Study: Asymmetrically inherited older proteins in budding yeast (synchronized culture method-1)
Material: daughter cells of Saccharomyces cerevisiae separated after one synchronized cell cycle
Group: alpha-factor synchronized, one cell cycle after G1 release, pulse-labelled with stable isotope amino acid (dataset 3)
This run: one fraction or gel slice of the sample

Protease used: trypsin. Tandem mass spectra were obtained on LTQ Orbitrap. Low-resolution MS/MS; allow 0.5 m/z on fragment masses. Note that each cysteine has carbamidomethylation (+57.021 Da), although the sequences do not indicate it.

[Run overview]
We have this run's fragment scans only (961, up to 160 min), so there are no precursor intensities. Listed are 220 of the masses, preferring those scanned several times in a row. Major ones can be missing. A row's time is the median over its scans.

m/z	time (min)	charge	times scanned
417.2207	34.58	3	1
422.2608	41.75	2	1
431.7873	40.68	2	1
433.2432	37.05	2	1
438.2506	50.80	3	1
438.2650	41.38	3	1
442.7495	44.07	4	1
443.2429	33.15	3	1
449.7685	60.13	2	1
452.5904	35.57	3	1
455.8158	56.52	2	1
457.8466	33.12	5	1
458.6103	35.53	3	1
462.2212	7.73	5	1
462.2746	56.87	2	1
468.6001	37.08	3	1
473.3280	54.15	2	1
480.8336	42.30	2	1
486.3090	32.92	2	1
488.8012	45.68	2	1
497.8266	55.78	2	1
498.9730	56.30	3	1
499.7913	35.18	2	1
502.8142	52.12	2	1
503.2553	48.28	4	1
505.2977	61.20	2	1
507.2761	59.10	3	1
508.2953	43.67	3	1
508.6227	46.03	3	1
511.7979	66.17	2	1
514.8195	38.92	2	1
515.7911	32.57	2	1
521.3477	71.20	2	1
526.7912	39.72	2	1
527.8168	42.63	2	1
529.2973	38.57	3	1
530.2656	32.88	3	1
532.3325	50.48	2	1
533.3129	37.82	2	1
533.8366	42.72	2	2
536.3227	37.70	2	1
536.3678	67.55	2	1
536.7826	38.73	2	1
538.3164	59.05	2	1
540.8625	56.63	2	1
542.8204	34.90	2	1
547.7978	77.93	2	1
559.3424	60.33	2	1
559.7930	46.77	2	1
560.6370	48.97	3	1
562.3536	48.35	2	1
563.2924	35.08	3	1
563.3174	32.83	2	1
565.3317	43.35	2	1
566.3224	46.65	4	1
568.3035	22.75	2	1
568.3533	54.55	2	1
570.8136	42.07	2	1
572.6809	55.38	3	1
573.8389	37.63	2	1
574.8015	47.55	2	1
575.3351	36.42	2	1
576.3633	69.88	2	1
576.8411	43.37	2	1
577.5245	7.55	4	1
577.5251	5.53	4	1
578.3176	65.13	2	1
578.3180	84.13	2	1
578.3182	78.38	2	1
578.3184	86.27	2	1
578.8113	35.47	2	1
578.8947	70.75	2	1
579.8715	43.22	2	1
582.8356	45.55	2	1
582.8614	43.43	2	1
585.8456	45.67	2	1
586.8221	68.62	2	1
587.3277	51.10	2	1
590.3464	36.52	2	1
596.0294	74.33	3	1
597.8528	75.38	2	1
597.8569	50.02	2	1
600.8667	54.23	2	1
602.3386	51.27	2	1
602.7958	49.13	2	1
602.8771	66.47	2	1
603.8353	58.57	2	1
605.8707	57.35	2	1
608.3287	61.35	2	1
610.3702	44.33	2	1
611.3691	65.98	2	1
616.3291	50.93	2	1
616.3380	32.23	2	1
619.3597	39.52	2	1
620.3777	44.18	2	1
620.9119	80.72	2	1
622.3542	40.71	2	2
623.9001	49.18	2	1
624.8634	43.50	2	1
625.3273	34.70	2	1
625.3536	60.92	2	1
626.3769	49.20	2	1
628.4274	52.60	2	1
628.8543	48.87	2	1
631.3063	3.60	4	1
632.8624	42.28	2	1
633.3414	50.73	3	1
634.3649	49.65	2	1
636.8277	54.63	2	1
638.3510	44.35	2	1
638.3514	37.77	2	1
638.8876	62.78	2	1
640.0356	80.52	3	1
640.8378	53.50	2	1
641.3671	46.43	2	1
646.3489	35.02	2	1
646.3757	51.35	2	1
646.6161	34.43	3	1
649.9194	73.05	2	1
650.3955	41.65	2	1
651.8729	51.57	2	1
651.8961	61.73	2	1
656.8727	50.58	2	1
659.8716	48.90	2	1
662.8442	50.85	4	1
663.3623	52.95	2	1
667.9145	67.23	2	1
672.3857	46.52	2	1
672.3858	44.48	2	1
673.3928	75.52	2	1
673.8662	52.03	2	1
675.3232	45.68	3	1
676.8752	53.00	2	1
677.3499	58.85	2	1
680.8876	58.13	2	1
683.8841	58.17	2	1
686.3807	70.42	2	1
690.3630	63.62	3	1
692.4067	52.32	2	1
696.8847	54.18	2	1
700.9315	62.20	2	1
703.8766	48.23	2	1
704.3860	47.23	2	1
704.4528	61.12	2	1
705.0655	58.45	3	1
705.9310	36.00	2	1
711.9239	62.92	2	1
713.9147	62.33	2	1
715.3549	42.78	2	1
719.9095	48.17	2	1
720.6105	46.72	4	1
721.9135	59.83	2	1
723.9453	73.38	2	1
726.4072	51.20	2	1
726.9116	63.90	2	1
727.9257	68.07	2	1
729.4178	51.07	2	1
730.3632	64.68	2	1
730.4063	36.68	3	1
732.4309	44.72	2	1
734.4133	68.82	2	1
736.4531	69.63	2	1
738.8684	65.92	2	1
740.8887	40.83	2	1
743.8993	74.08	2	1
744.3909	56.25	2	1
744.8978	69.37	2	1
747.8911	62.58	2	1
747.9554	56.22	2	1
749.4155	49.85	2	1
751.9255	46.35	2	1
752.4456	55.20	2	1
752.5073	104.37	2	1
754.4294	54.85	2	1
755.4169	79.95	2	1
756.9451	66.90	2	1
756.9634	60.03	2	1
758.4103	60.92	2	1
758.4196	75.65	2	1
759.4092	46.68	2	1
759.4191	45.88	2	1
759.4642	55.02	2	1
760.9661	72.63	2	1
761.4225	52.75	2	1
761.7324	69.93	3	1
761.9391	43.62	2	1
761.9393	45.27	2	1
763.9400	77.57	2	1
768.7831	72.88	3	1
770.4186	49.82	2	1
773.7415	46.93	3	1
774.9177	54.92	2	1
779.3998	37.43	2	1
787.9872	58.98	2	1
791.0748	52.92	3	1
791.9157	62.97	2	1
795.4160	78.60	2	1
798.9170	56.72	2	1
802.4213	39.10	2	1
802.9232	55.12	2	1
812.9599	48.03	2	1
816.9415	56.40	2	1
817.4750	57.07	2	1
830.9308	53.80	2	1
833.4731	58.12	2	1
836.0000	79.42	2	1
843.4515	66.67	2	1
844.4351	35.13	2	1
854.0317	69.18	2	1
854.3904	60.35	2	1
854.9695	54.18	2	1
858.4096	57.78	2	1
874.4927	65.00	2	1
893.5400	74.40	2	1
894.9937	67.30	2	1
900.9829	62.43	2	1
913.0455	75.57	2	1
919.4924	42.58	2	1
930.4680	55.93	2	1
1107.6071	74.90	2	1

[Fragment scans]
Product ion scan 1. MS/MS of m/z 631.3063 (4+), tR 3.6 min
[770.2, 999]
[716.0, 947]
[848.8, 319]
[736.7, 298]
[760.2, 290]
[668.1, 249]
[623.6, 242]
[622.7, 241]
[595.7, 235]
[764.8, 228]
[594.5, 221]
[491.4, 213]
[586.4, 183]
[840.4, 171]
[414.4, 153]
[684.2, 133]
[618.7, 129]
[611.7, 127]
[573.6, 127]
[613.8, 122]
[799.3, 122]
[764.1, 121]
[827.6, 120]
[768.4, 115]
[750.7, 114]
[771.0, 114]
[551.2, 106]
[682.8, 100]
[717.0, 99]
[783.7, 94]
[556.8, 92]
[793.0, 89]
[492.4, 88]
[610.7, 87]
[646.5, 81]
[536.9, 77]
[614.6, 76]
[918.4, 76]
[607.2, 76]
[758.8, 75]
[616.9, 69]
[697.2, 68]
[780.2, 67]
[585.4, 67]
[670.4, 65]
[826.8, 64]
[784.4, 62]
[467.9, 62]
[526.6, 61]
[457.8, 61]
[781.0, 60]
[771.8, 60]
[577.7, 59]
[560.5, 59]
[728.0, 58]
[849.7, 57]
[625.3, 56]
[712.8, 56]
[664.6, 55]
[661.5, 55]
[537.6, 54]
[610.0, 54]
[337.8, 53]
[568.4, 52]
Peaks accounted for:
  414.4 y7 2+
  610.7 y10 2+
  668.1 y11 2+
  716.0 b11 2+
  736.7 y12 2+
  770.2 y18 3+
  827.6 y7
  848.8 b13 2+
Leading candidate: SKYHNHFHHNQQHPQQPMVK
Match confidence: 0.99
Other candidates: -
Source protein: RNA-binding protein SRO9 (SRO9, P25567)

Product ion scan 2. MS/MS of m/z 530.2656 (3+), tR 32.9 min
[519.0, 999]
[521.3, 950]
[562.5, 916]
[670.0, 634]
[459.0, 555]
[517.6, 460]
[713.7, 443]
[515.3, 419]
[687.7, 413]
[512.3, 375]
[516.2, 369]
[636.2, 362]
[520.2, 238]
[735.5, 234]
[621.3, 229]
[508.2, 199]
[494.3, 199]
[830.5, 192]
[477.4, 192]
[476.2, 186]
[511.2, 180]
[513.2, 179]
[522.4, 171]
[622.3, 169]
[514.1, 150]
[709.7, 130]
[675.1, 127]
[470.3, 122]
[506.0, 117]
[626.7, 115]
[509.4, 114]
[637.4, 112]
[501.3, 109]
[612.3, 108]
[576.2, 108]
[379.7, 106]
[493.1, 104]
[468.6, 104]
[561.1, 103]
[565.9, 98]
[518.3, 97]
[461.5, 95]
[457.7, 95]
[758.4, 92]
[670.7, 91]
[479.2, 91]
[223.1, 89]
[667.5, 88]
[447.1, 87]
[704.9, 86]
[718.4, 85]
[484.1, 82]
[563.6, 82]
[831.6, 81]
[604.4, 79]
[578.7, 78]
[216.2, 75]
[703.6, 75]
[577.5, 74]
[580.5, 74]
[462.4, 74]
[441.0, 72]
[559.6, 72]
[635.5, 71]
Peaks accounted for:
  223.1 a2
  477.4 b8 2+
  521.3 y4
  522.4 y4 iso1
  562.5 y9 2+
  626.7 y10 2+
  636.2 y5
  637.4 y5 iso1
  670.0 y11 2+
  713.7 y12 2+
  735.5 y6
Leading candidate: YSSKPYKVDNMTR
Match confidence: 0.99
Other candidates: -
Source protein: 26S proteasome regulatory subunit RPN2 (RPN2, P32565)

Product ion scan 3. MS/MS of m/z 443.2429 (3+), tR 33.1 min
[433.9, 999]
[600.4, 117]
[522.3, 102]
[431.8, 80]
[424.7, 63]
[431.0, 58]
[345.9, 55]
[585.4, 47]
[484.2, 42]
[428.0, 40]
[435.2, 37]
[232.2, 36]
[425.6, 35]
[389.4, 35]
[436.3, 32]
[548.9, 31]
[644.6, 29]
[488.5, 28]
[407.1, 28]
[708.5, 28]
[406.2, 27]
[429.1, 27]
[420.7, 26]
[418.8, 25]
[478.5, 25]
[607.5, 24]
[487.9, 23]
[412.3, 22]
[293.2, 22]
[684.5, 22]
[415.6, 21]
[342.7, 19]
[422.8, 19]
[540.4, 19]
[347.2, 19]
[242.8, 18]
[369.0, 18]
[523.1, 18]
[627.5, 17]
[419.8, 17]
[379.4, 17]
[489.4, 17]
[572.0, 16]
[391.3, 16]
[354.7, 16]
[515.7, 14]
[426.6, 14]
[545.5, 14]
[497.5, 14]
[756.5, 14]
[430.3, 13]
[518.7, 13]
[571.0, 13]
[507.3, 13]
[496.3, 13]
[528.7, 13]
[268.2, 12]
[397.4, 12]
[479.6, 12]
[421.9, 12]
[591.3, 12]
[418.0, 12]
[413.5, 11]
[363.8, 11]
Peaks accounted for:
  232.2 y2
  484.2 y4
  522.3 y9 2+
  548.9 b10 2+
  585.4 y5
  600.4 y11 2+
  684.5 y6
Leading candidate: KGVPYVVTHDGR
Match confidence: 0.99
Other candidates: -
Source protein: Small ribosomal subunit protein eS4B (RPS4B, P0CX36)

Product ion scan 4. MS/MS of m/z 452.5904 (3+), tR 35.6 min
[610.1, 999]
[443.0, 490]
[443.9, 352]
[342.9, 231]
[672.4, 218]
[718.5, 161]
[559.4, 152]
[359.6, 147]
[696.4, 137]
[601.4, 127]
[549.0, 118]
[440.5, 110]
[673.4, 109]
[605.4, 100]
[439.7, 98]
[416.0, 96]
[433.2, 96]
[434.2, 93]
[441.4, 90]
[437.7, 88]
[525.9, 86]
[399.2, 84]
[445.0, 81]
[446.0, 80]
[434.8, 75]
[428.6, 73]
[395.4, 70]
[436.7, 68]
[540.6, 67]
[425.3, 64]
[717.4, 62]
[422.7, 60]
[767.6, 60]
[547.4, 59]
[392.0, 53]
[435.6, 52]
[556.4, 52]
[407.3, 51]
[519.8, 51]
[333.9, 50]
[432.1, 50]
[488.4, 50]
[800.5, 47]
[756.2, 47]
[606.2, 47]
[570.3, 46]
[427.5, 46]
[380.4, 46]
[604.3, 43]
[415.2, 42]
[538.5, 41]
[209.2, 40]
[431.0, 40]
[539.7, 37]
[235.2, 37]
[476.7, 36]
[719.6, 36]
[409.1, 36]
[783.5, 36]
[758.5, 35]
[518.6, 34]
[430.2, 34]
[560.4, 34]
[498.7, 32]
Peaks accounted for:
  235.2 b2
  342.9 b6 2+
  399.2 b7 2+
  443.0 b4
  488.4 y4
  525.9 y9 2+
  549.0 b10 2+
  556.4 b5
  559.4 y5
  560.4 y5 iso1
  605.4 b11 2+
  610.1 y11 2+
  672.4 y6
  673.4 y6 iso1
  800.5 y7
Leading candidate: HPAHLQLANNLK
Match confidence: 0.99
Other candidates: -
Source protein: Methionine--tRNA ligase, cytoplasmic (MES1, P00958)

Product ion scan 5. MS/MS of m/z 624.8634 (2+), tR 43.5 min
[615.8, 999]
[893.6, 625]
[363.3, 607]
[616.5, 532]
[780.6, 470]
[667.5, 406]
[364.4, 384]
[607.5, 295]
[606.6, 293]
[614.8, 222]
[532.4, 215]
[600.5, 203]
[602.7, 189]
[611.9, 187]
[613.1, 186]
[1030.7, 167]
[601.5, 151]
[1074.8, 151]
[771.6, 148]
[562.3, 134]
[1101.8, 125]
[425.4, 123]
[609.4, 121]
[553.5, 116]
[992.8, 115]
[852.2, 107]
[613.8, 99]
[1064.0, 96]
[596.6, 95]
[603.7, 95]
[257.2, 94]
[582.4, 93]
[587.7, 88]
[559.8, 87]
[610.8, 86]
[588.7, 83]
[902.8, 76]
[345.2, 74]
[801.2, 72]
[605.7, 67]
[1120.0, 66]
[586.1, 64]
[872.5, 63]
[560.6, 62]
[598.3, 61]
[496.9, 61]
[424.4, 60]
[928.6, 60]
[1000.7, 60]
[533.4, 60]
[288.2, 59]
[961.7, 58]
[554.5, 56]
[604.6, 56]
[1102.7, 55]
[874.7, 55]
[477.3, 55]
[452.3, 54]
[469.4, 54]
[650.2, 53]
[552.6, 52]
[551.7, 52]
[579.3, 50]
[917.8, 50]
Peaks accounted for:
  257.2 b3
  288.2 y2
  425.4 y3
  452.3 b5-NH3
  469.4 b5
  496.9 y8 2+
  532.4 y9 2+
  553.5 y4
  582.4 b6
  596.6 y10 2+
  615.8 parent-H2O 2+
  667.5 y5
  780.6 y6
  893.6 y7
  961.7 b9
  992.8 y8
  1074.8 b10
Leading candidate: GQAVLLNQHIR
Match confidence: 0.99
Other candidates: -
Source protein: Dolichyl-phosphate-mannose--protein mannosyltransferase 4 (PMT4, P46971)

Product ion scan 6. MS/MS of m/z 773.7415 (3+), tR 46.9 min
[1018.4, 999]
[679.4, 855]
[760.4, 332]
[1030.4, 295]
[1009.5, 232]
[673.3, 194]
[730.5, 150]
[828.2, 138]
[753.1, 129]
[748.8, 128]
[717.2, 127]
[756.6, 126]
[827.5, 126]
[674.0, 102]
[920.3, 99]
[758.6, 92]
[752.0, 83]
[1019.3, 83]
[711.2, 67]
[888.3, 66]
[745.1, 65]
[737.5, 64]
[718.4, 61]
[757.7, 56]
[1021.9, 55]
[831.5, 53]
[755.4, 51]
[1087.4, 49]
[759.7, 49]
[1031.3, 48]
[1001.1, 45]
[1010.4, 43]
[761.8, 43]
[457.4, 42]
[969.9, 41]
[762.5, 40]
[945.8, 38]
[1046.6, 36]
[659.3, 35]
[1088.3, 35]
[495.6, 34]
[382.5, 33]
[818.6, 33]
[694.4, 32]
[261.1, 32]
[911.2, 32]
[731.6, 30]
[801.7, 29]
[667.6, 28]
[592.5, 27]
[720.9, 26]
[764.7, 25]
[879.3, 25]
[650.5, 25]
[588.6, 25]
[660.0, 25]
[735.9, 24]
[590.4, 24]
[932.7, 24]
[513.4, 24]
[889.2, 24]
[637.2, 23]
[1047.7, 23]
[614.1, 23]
Peaks accounted for:
  261.1 y2
  590.4 y5
  679.4 y21 3+
  694.4 b15 2+
  801.7 b17 2+
  827.5 y17 2+
  831.5 y8
  920.3 y19 2+
  1009.5 y21-NH3 2+ or y21-H2O 2+
  1018.4 y21 2+
  1030.4 b22 2+
  1046.6 y10
  1047.7 y10 iso1
Leading candidate: GNIPVGKPGSGATHNTLGATLDNK
Match confidence: 0.99
Other candidates: -
Source protein: NADPH-dependent methylglyoxal reductase GRE2 (GRE2, Q12068)

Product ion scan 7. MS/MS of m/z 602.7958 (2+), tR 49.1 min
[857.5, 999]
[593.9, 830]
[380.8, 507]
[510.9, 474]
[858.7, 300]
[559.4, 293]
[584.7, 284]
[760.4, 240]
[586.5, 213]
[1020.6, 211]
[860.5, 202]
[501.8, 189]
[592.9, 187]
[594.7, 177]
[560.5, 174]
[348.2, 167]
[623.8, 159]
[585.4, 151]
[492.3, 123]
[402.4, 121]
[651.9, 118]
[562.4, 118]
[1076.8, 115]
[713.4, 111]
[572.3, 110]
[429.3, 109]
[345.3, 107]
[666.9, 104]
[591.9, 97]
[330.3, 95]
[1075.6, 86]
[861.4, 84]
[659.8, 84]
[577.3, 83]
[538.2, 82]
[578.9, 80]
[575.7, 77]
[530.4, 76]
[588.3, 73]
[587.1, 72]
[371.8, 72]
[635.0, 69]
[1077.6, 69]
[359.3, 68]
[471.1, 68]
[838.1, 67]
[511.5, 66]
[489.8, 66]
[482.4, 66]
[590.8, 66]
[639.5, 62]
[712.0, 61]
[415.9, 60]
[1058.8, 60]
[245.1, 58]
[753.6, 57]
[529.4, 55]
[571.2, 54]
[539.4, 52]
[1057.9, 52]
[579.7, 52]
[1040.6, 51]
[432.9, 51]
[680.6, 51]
Peaks accounted for:
  330.3 b3-H2O
  345.3 y3
  348.2 b3
  380.8 y6 2+
  429.3 y7 2+
  492.3 y4
  510.9 y8 2+
  559.4 y9 2+
  593.9 parent-H2O 2+
  713.4 b6
  760.4 y6
  857.5 y7
  858.7 y7 iso1
  860.5 b7
  861.4 b7 iso1
  1020.6 y8
  1040.6 b9-H2O
Leading candidate: SPYPHMFPTK
Match confidence: 0.99
Other candidates: -
Source protein: Thiosulfate sulfurtransferase TUM1 (TUM1, Q08686)

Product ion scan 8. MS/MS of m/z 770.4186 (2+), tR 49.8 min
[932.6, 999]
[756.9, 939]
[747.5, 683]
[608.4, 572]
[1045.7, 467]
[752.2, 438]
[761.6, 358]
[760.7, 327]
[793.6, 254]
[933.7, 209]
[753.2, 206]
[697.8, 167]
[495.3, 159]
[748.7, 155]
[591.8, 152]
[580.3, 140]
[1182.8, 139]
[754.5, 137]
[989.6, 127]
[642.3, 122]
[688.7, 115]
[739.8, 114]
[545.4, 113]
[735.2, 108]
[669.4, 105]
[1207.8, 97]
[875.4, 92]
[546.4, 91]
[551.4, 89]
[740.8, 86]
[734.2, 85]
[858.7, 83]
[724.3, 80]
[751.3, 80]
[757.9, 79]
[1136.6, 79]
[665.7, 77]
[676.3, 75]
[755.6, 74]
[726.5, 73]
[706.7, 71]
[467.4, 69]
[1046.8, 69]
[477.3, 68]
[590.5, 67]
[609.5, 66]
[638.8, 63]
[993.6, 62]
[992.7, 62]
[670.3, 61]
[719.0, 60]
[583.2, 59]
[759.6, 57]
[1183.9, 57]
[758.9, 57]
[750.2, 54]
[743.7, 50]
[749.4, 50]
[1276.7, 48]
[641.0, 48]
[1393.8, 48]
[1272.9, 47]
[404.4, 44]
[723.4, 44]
Peaks accounted for:
  404.4 y4
  477.3 b5-H2O
  495.3 b5
  551.4 y5
  590.5 b6-H2O
  591.8 y11 2+
  608.4 b6
  609.5 b6 iso1
  642.3 y12 2+
  706.7 y13 2+
  735.2 y14 2+
  747.5 y7
  748.7 y7 iso1
  761.6 parent-H2O 2+
  793.6 b8
  875.4 y8
  932.6 y9
  933.7 y9 iso1
  989.6 b10
  1045.7 y10
  1046.8 y10 iso1
  1136.6 b11
  1182.8 y11
  1183.9 y11 iso1
  1207.8 b12
  1276.7 b13-H2O
Leading candidate: AGQTHLGQPVFASVK
Match confidence: 0.99
Other candidates: -
Source protein: Succinate--CoA ligase [ADP-forming] subunit alpha, mitochondrial (LSC1, P53598)

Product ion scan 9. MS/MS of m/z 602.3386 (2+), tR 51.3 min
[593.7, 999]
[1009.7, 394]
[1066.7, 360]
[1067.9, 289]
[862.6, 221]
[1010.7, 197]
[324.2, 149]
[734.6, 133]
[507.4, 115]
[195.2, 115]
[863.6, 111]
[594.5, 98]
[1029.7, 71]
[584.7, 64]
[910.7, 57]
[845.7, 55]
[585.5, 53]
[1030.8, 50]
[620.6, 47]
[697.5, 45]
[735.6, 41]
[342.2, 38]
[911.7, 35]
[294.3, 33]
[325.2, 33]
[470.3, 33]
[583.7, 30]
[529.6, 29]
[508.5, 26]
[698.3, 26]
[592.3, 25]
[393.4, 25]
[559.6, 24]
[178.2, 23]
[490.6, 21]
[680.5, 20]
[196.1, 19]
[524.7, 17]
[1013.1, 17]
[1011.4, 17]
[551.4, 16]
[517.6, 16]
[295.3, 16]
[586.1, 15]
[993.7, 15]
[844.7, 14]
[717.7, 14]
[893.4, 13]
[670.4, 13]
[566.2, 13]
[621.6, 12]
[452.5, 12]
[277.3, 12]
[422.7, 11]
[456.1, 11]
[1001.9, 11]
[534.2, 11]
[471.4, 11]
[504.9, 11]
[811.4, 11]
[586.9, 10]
Peaks accounted for:
  178.2 b2-NH3
  195.2 b2
  294.3 y2
  324.2 b3-H2O
  342.2 b3
  393.4 y3
  470.3 b4
  471.4 b4 iso1
  490.6 y4-NH3
  507.4 y4
  508.5 y4 iso1
  593.7 parent-H2O 2+
  620.6 y5
  621.6 y5 iso1
  697.5 b6
  698.3 b6 iso1
  734.6 y6
  735.6 y6 iso1
  845.7 y7-NH3
  862.6 y7
  863.6 y7 iso1
  910.7 b8
  911.7 b8 iso1
  1009.7 y8
  1010.7 y8 iso1
  1066.7 y9
  1067.9 y9 iso1
Leading candidate: HGFQNINVLR(+6.02)
Match confidence: 0.99
Other candidates: -
Source protein: tRNA (guanine-N(7)-)-methyltransferase (TRM8, Q12009)

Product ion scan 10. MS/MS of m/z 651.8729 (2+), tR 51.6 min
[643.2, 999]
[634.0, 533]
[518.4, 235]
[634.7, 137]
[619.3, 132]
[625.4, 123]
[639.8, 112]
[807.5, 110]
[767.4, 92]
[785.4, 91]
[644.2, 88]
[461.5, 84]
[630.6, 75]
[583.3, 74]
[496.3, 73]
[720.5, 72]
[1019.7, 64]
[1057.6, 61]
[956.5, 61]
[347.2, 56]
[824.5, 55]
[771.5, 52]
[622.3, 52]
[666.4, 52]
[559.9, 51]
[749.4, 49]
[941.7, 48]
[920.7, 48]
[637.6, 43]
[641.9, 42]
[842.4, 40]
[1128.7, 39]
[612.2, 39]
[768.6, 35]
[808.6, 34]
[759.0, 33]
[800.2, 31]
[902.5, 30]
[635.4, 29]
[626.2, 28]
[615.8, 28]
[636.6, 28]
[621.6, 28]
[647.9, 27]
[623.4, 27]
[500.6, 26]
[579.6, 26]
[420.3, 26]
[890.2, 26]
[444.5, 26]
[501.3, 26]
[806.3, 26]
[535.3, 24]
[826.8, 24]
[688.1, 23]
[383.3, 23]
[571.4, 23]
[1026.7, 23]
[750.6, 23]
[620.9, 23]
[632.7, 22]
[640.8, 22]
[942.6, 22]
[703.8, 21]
Peaks accounted for:
  347.2 y3
  383.3 b4
  461.5 y4
  496.3 b5
  518.4 y5
  583.3 b6
  619.3 y6
  643.2 parent-H2O 2+
  666.4 b7-H2O
  767.4 b8-H2O
  768.6 b8-H2O iso1
  785.4 b8
  807.5 y8
  808.6 y8 iso1
  824.5 b9-H2O
  842.4 b9
  902.5 y9-H2O
  956.5 b10
  1019.7 y10
  1057.6 b11
  1128.7 b12
Leading candidate: AIVVLSTTGNTAR
Match confidence: 0.99
Other candidates: -
Source protein: Pyruvate kinase 2 (PYK2, P52489)

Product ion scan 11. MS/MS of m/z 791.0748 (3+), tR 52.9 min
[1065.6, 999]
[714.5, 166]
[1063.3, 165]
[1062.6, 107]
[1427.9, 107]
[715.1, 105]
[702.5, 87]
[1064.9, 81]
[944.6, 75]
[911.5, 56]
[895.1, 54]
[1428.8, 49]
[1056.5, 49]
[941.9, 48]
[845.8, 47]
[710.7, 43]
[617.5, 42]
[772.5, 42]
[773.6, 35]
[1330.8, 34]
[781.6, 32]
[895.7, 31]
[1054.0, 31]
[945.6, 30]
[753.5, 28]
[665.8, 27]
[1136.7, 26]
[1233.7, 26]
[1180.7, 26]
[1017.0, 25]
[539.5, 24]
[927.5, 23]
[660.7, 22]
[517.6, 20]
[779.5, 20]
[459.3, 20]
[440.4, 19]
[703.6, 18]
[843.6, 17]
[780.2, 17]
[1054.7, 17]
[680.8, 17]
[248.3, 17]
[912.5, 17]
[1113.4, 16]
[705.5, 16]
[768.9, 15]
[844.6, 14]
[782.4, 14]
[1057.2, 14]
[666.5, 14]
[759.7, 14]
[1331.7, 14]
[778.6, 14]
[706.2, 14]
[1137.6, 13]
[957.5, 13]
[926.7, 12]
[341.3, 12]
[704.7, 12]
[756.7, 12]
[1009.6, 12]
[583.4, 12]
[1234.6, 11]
Peaks accounted for:
  617.5 y11 2+
  714.5 y13 2+
  779.5 b14 2+
  781.6 b7
  782.4 b7 iso1
  895.1 y16 2+
  911.5 y8
  912.5 y8 iso1
  927.5 b8-NH3
  944.6 b8
  945.6 b8 iso1
  1062.6 b19 2+
  1064.9 y19 2+
  1136.7 y10
  1137.6 y10 iso1
  1233.7 y11
  1234.6 y11 iso1
  1330.8 y12
  1331.7 y12 iso1
  1427.9 y13
  1428.8 y13 iso1
Leading candidate: NKPGWVVYPPPPKPSYNSDTK
Match confidence: 0.99
Other candidates: -
Source protein: AMP deaminase (AMD1, P15274)

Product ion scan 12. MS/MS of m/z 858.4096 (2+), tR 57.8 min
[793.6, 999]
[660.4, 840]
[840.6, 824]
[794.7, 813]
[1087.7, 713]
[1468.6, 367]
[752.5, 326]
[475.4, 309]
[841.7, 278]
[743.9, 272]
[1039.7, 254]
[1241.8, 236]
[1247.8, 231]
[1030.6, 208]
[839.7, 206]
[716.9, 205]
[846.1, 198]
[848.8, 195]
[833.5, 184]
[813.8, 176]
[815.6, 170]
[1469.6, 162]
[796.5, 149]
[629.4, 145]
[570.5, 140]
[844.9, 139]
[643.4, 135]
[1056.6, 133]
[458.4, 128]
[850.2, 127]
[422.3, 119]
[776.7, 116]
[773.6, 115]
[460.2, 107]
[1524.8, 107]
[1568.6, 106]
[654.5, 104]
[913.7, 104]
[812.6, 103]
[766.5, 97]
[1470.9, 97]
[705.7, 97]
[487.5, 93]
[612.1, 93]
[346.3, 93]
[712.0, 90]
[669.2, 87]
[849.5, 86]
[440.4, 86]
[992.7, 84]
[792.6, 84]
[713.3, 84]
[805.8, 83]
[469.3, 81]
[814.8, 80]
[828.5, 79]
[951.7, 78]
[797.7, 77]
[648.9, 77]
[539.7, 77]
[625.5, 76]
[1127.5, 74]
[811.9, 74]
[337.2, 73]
Peaks accounted for:
  458.4 y3-NH3
  469.3 b5
  475.4 y3
  629.4 b6
  643.4 y5-NH3
  660.4 y5
  716.9 y12 2+
  752.5 y13 2+
  766.5 b8-NH3
  773.6 y6
  1030.6 y8
  1039.7 b10-NH3
  1056.6 b10
  1087.7 y9
  1241.8 b12
  1247.8 y10
  1524.8 b14-NH3
Leading candidate: VLANACGPCIGQWNR
Match confidence: 0.99
Other candidates: -
Source protein: Homocitrate dehydratase, mitochondrial (ACO2, P39533)

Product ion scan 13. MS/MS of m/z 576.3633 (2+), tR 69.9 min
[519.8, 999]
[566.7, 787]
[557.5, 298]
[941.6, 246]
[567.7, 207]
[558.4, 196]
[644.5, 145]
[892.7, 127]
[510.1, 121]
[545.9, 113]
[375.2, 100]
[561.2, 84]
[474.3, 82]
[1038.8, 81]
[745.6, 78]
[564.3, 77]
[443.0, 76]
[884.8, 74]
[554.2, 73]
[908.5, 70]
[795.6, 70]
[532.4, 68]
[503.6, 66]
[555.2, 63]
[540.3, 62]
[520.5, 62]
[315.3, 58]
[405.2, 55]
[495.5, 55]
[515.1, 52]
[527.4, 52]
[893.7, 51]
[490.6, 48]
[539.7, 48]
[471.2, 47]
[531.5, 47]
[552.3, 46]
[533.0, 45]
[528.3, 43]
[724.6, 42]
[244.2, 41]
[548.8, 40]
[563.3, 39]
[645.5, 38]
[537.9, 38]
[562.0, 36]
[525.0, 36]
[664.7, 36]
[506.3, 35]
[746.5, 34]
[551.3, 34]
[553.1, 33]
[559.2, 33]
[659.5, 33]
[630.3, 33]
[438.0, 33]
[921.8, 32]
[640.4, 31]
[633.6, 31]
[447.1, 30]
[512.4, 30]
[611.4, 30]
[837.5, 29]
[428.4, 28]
Peaks accounted for:
  244.2 y2
  315.3 y3
  428.4 y4
  512.4 b5
  519.8 y10 2+
  527.4 y5
  640.4 y6
  724.6 b7
  837.5 b8
  908.5 b9
  941.6 y9
  1038.8 y10
Leading candidate: IPGPFLVIAPK
Match confidence: 0.99
Other candidates: -
Source protein: ISWI chromatin-remodeling complex ATPase ISW1 (ISW1, P38144)

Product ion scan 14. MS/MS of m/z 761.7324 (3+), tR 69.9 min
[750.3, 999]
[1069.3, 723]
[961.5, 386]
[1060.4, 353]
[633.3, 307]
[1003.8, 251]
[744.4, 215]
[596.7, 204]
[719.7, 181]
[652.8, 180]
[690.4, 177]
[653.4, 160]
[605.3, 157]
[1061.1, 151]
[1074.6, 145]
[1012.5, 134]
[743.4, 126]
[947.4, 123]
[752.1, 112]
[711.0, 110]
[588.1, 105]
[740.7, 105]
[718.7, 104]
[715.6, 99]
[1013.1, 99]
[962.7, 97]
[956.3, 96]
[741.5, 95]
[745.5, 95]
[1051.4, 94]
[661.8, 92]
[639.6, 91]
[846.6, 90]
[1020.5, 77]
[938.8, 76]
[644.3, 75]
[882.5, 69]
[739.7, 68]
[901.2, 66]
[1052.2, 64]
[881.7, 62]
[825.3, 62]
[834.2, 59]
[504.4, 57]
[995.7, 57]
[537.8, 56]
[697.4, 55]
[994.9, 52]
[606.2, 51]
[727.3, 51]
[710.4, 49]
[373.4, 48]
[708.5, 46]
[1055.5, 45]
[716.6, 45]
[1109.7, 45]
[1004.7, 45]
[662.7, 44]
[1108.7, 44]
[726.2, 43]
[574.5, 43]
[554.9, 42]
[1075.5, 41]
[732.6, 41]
Peaks accounted for:
  373.4 y3
  504.4 y4
  537.8 y9 2+
  554.9 b10 2+
  605.3 b11 2+
  652.8 b12-H2O 2+ or y17 3+
  661.8 b12 2+
  719.7 b13 2+
  732.6 y6
  834.2 b15 2+
  846.6 y7
  956.3 b17 2+
  961.5 y8
  962.7 y8 iso1
  1012.5 b18 2+
  1060.4 b19-H2O 2+ or b19-NH3 2+
  1069.3 b19 2+
  1074.6 y9
  1075.5 y9 iso1
  1108.7 b10
Leading candidate: IITHPNFNGNTLDNDIMLIK
Match confidence: 0.99
Other candidates: -
Source protein: Trypsin (P00761, Sus scrofa), a common contaminant

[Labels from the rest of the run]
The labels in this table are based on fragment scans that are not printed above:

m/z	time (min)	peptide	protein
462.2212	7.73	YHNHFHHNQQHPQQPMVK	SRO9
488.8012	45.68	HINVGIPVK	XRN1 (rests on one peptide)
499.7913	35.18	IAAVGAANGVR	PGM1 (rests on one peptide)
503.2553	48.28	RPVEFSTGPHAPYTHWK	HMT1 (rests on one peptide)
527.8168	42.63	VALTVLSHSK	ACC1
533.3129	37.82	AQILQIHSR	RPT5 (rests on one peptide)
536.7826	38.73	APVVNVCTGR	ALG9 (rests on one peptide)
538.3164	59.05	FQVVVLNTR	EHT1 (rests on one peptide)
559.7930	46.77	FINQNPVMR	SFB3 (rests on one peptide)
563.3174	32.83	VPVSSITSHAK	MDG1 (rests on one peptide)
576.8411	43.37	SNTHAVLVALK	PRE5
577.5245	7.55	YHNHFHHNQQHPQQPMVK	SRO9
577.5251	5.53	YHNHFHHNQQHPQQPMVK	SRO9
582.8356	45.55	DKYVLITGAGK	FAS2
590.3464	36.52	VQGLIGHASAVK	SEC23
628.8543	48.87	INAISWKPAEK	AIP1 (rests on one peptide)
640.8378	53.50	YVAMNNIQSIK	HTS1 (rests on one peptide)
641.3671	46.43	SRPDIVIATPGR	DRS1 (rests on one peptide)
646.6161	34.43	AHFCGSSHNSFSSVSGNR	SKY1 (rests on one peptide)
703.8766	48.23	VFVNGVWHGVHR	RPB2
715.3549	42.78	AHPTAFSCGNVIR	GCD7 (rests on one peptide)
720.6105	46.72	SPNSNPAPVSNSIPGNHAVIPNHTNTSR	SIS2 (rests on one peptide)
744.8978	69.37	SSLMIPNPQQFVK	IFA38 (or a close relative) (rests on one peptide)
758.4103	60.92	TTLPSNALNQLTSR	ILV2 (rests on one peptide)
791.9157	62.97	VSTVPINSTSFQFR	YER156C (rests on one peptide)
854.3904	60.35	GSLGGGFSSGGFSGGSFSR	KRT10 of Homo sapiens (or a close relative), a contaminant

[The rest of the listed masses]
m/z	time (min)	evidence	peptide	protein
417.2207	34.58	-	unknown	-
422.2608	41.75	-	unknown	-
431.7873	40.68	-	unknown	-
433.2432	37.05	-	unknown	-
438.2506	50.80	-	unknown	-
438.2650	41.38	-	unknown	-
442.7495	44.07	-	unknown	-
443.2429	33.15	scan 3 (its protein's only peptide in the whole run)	KGVPYVVTHDGR	RPS4B (rests on one peptide)
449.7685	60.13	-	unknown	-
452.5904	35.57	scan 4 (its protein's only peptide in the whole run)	HPAHLQLANNLK	MES1 (rests on one peptide)
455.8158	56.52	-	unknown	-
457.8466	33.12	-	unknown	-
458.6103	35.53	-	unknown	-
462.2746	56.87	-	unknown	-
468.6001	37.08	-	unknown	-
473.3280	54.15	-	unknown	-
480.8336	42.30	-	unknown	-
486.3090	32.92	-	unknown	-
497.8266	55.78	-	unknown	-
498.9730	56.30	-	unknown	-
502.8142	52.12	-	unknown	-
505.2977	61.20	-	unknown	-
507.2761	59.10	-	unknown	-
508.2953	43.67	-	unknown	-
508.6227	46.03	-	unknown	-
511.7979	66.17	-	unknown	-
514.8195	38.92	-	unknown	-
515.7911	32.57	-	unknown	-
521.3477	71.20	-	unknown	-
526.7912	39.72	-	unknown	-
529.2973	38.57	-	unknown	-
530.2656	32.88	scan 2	YSSKPYKVDNMTR	RPN2
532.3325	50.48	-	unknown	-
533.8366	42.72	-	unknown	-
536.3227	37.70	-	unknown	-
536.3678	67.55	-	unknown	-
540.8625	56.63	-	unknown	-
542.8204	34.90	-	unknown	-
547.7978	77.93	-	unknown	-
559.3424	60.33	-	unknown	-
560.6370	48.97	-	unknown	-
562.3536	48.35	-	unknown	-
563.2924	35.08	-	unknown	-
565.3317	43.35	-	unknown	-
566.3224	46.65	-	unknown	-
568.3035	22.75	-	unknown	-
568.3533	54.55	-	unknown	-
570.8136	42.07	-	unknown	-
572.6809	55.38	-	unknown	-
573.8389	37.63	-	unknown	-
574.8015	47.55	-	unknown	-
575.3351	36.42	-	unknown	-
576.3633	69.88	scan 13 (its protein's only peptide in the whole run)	IPGPFLVIAPK	ISW1 (rests on one peptide)
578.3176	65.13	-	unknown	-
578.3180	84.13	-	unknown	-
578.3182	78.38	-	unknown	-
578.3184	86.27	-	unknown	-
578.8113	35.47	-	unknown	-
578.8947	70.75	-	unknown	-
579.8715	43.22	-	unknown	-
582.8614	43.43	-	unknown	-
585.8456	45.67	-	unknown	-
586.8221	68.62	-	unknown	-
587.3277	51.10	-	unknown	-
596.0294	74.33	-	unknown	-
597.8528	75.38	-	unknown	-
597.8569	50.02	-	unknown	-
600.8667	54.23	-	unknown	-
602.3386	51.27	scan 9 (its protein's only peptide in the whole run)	HGFQNINVLR(+6.02)	TRM8 (rests on one peptide)
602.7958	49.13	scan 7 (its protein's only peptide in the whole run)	SPYPHMFPTK	TUM1 (rests on one peptide)
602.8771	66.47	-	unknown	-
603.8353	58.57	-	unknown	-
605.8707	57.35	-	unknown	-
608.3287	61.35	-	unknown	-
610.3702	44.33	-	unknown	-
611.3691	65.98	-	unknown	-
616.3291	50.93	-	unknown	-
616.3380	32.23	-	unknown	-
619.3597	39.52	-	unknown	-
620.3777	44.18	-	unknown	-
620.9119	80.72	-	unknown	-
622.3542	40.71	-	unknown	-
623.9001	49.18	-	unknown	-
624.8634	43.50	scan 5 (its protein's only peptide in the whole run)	GQAVLLNQHIR	PMT4 (rests on one peptide)
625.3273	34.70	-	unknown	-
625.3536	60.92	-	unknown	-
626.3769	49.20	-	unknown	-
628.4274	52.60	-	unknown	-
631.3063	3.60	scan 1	SKYHNHFHHNQQHPQQPMVK	SRO9
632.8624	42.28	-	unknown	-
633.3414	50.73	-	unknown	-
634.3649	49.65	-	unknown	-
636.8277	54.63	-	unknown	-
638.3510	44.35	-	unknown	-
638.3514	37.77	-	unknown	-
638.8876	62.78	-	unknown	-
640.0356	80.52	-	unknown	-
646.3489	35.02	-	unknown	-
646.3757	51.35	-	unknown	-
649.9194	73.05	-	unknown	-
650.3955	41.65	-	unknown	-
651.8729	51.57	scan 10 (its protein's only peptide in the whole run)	AIVVLSTTGNTAR	PYK2 (rests on one peptide)
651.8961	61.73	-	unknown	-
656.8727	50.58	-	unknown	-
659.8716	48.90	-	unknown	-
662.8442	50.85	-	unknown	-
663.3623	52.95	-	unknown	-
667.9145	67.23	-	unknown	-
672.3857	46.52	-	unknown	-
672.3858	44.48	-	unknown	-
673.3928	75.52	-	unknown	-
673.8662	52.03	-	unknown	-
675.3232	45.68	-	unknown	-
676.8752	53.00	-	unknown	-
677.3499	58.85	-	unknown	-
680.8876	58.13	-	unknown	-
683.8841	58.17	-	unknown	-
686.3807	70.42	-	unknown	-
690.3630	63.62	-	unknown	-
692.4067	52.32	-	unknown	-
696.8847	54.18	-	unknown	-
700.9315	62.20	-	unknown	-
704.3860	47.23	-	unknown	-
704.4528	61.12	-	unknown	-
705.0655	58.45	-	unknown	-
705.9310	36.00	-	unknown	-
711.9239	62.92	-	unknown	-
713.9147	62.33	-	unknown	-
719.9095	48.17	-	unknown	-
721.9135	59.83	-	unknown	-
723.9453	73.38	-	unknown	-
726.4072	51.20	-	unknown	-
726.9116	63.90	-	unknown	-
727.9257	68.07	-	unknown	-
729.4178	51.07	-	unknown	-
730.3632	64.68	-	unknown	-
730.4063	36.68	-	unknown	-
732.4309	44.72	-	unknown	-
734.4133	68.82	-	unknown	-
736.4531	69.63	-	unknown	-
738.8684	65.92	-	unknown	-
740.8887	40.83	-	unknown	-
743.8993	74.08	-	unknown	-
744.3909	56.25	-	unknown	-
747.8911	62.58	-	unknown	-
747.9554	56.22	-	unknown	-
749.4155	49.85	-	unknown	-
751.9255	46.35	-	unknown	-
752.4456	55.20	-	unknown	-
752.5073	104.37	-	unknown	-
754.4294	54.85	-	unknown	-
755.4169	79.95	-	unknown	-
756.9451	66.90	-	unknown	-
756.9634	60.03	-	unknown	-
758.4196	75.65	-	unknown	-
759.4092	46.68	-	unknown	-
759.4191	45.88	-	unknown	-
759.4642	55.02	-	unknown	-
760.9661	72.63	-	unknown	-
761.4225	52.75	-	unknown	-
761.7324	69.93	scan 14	IITHPNFNGNTLDNDIMLIK	Trypsin (P00761) of Sus scrofa, a contaminant
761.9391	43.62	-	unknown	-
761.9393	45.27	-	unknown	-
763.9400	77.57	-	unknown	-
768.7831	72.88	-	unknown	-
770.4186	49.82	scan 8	AGQTHLGQPVFASVK	LSC1
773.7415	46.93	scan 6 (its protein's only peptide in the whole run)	GNIPVGKPGSGATHNTLGATLDNK	GRE2 (rests on one peptide)
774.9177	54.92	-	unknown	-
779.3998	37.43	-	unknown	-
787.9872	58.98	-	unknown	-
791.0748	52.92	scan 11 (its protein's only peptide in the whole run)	NKPGWVVYPPPPKPSYNSDTK	AMD1 (rests on one peptide)
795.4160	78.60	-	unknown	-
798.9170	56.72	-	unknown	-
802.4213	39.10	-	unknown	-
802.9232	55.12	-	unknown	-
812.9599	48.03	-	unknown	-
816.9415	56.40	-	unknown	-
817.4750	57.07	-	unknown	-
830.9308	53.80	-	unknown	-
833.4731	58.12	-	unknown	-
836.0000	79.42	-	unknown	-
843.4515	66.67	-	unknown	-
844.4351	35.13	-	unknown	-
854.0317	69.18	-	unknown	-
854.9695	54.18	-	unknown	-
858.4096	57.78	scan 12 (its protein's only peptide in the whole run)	VLANACGPCIGQWNR	ACO2 (rests on one peptide)
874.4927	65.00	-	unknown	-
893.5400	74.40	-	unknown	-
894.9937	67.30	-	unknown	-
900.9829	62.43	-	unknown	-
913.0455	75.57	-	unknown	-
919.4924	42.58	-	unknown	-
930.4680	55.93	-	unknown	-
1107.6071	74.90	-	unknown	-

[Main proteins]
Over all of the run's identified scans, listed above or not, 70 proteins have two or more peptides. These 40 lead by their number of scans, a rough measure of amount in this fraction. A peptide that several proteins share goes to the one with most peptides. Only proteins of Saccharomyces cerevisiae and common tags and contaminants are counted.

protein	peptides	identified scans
Pyruvate kinase 1 (CDC19, P00549)	7	33
Glyceraldehyde-3-phosphate dehydrogenase 2 (TDH2, P00358) (or a close relative)	3	31
Small ribosomal subunit protein eS17B (RPS17B, P14127) (or a close relative)	3	19
ATP-dependent RNA helicase eIF4A (TIF1, P10081)	2	17
Large ribosomal subunit protein uL2B (RPL2B, P0CX46)	2	13
Small ribosomal subunit protein uS17A (RPS11A, P0CX47)	4	8
Magnesium-activated aldehyde dehydrogenase, cytosolic (ALD6, P54115)	3	8
Fatty acid synthase subunit beta (FAS1, P07149)	5	6
Enolase 2 (ENO2, P00925)	3	6
Phosphoglycerate mutase 1 (GPM1, P00950)	2	6
Large ribosomal subunit protein eL19A (RPL19A, P0CX82)	2	6
Multifunctional protein URA2 (URA2, P07259)	5	5
Elongation factor 3A (YEF3, P16521)	3	5
Phosphoglycerate kinase (PGK1, P00560)	3	5
RNA-binding protein SRO9 (SRO9, P25567)	3	5
Small ribosomal subunit protein uS13A (RPS18A, P0CX55)	2	5
Cystathionine beta-synthase (CYS4, P32582)	3	4
Triosephosphate isomerase (TPI1, P00942)	3	4
Large ribosomal subunit protein eL43A (RPL43A, P0CX25)	3	4
Pyruvate decarboxylase isozyme 1 (PDC1, P06169)	3	4
Acetyl-CoA carboxylase (ACC1, Q00955)	3	3
Fatty acid synthase subunit alpha (FAS2, P19097)	3	3
Fimbrin (SAC6, P32599)	3	3
D-2-hydroxyglutarate--pyruvate transhydrogenase DLD3 (DLD3, P39976)	3	3
5-methyltetrahydropteroyltriglutamate--homocysteine methyltransferase (MET6, P05694)	3	3
Large ribosomal subunit protein uL11A (RPL12A, P0CX53)	3	3
Polyadenylate-binding protein, cytoplasmic and nuclear (PAB1, P04147)	3	3
Small ribosomal subunit protein uS4A (RPS9A, O13516) (or a close relative)	3	3
V-type proton ATPase catalytic subunit A (VMA1, P17255)	3	3
Protein SCP160 (SCP160, P06105)	3	3
6-phosphogluconate dehydrogenase, decarboxylating 1 (GND1, P38720) (or a close relative)	2	3
Fructose-bisphosphate aldolase (FBA1, P14540)	2	3
Adenosylhomocysteinase (SAH1, P39954)	2	3
Glycerol-3-phosphate dehydrogenase [NAD(+)] 1 (GPD1, Q00055)	2	3
Mannose-1-phosphate guanyltransferase (PSA1, P41940)	2	3
NADPH--cytochrome P450 reductase (NCP1, P16603)	2	3
Branched-chain-amino-acid aminotransferase, mitochondrial (BAT1, P38891)	2	3
Import motor subunit, mitochondrial (SSC1, P0CS90)	2	3
Cell division control protein 48 (CDC48, P25694)	2	3
Nucleoside diphosphate kinase (YNK1, P36010)	2	2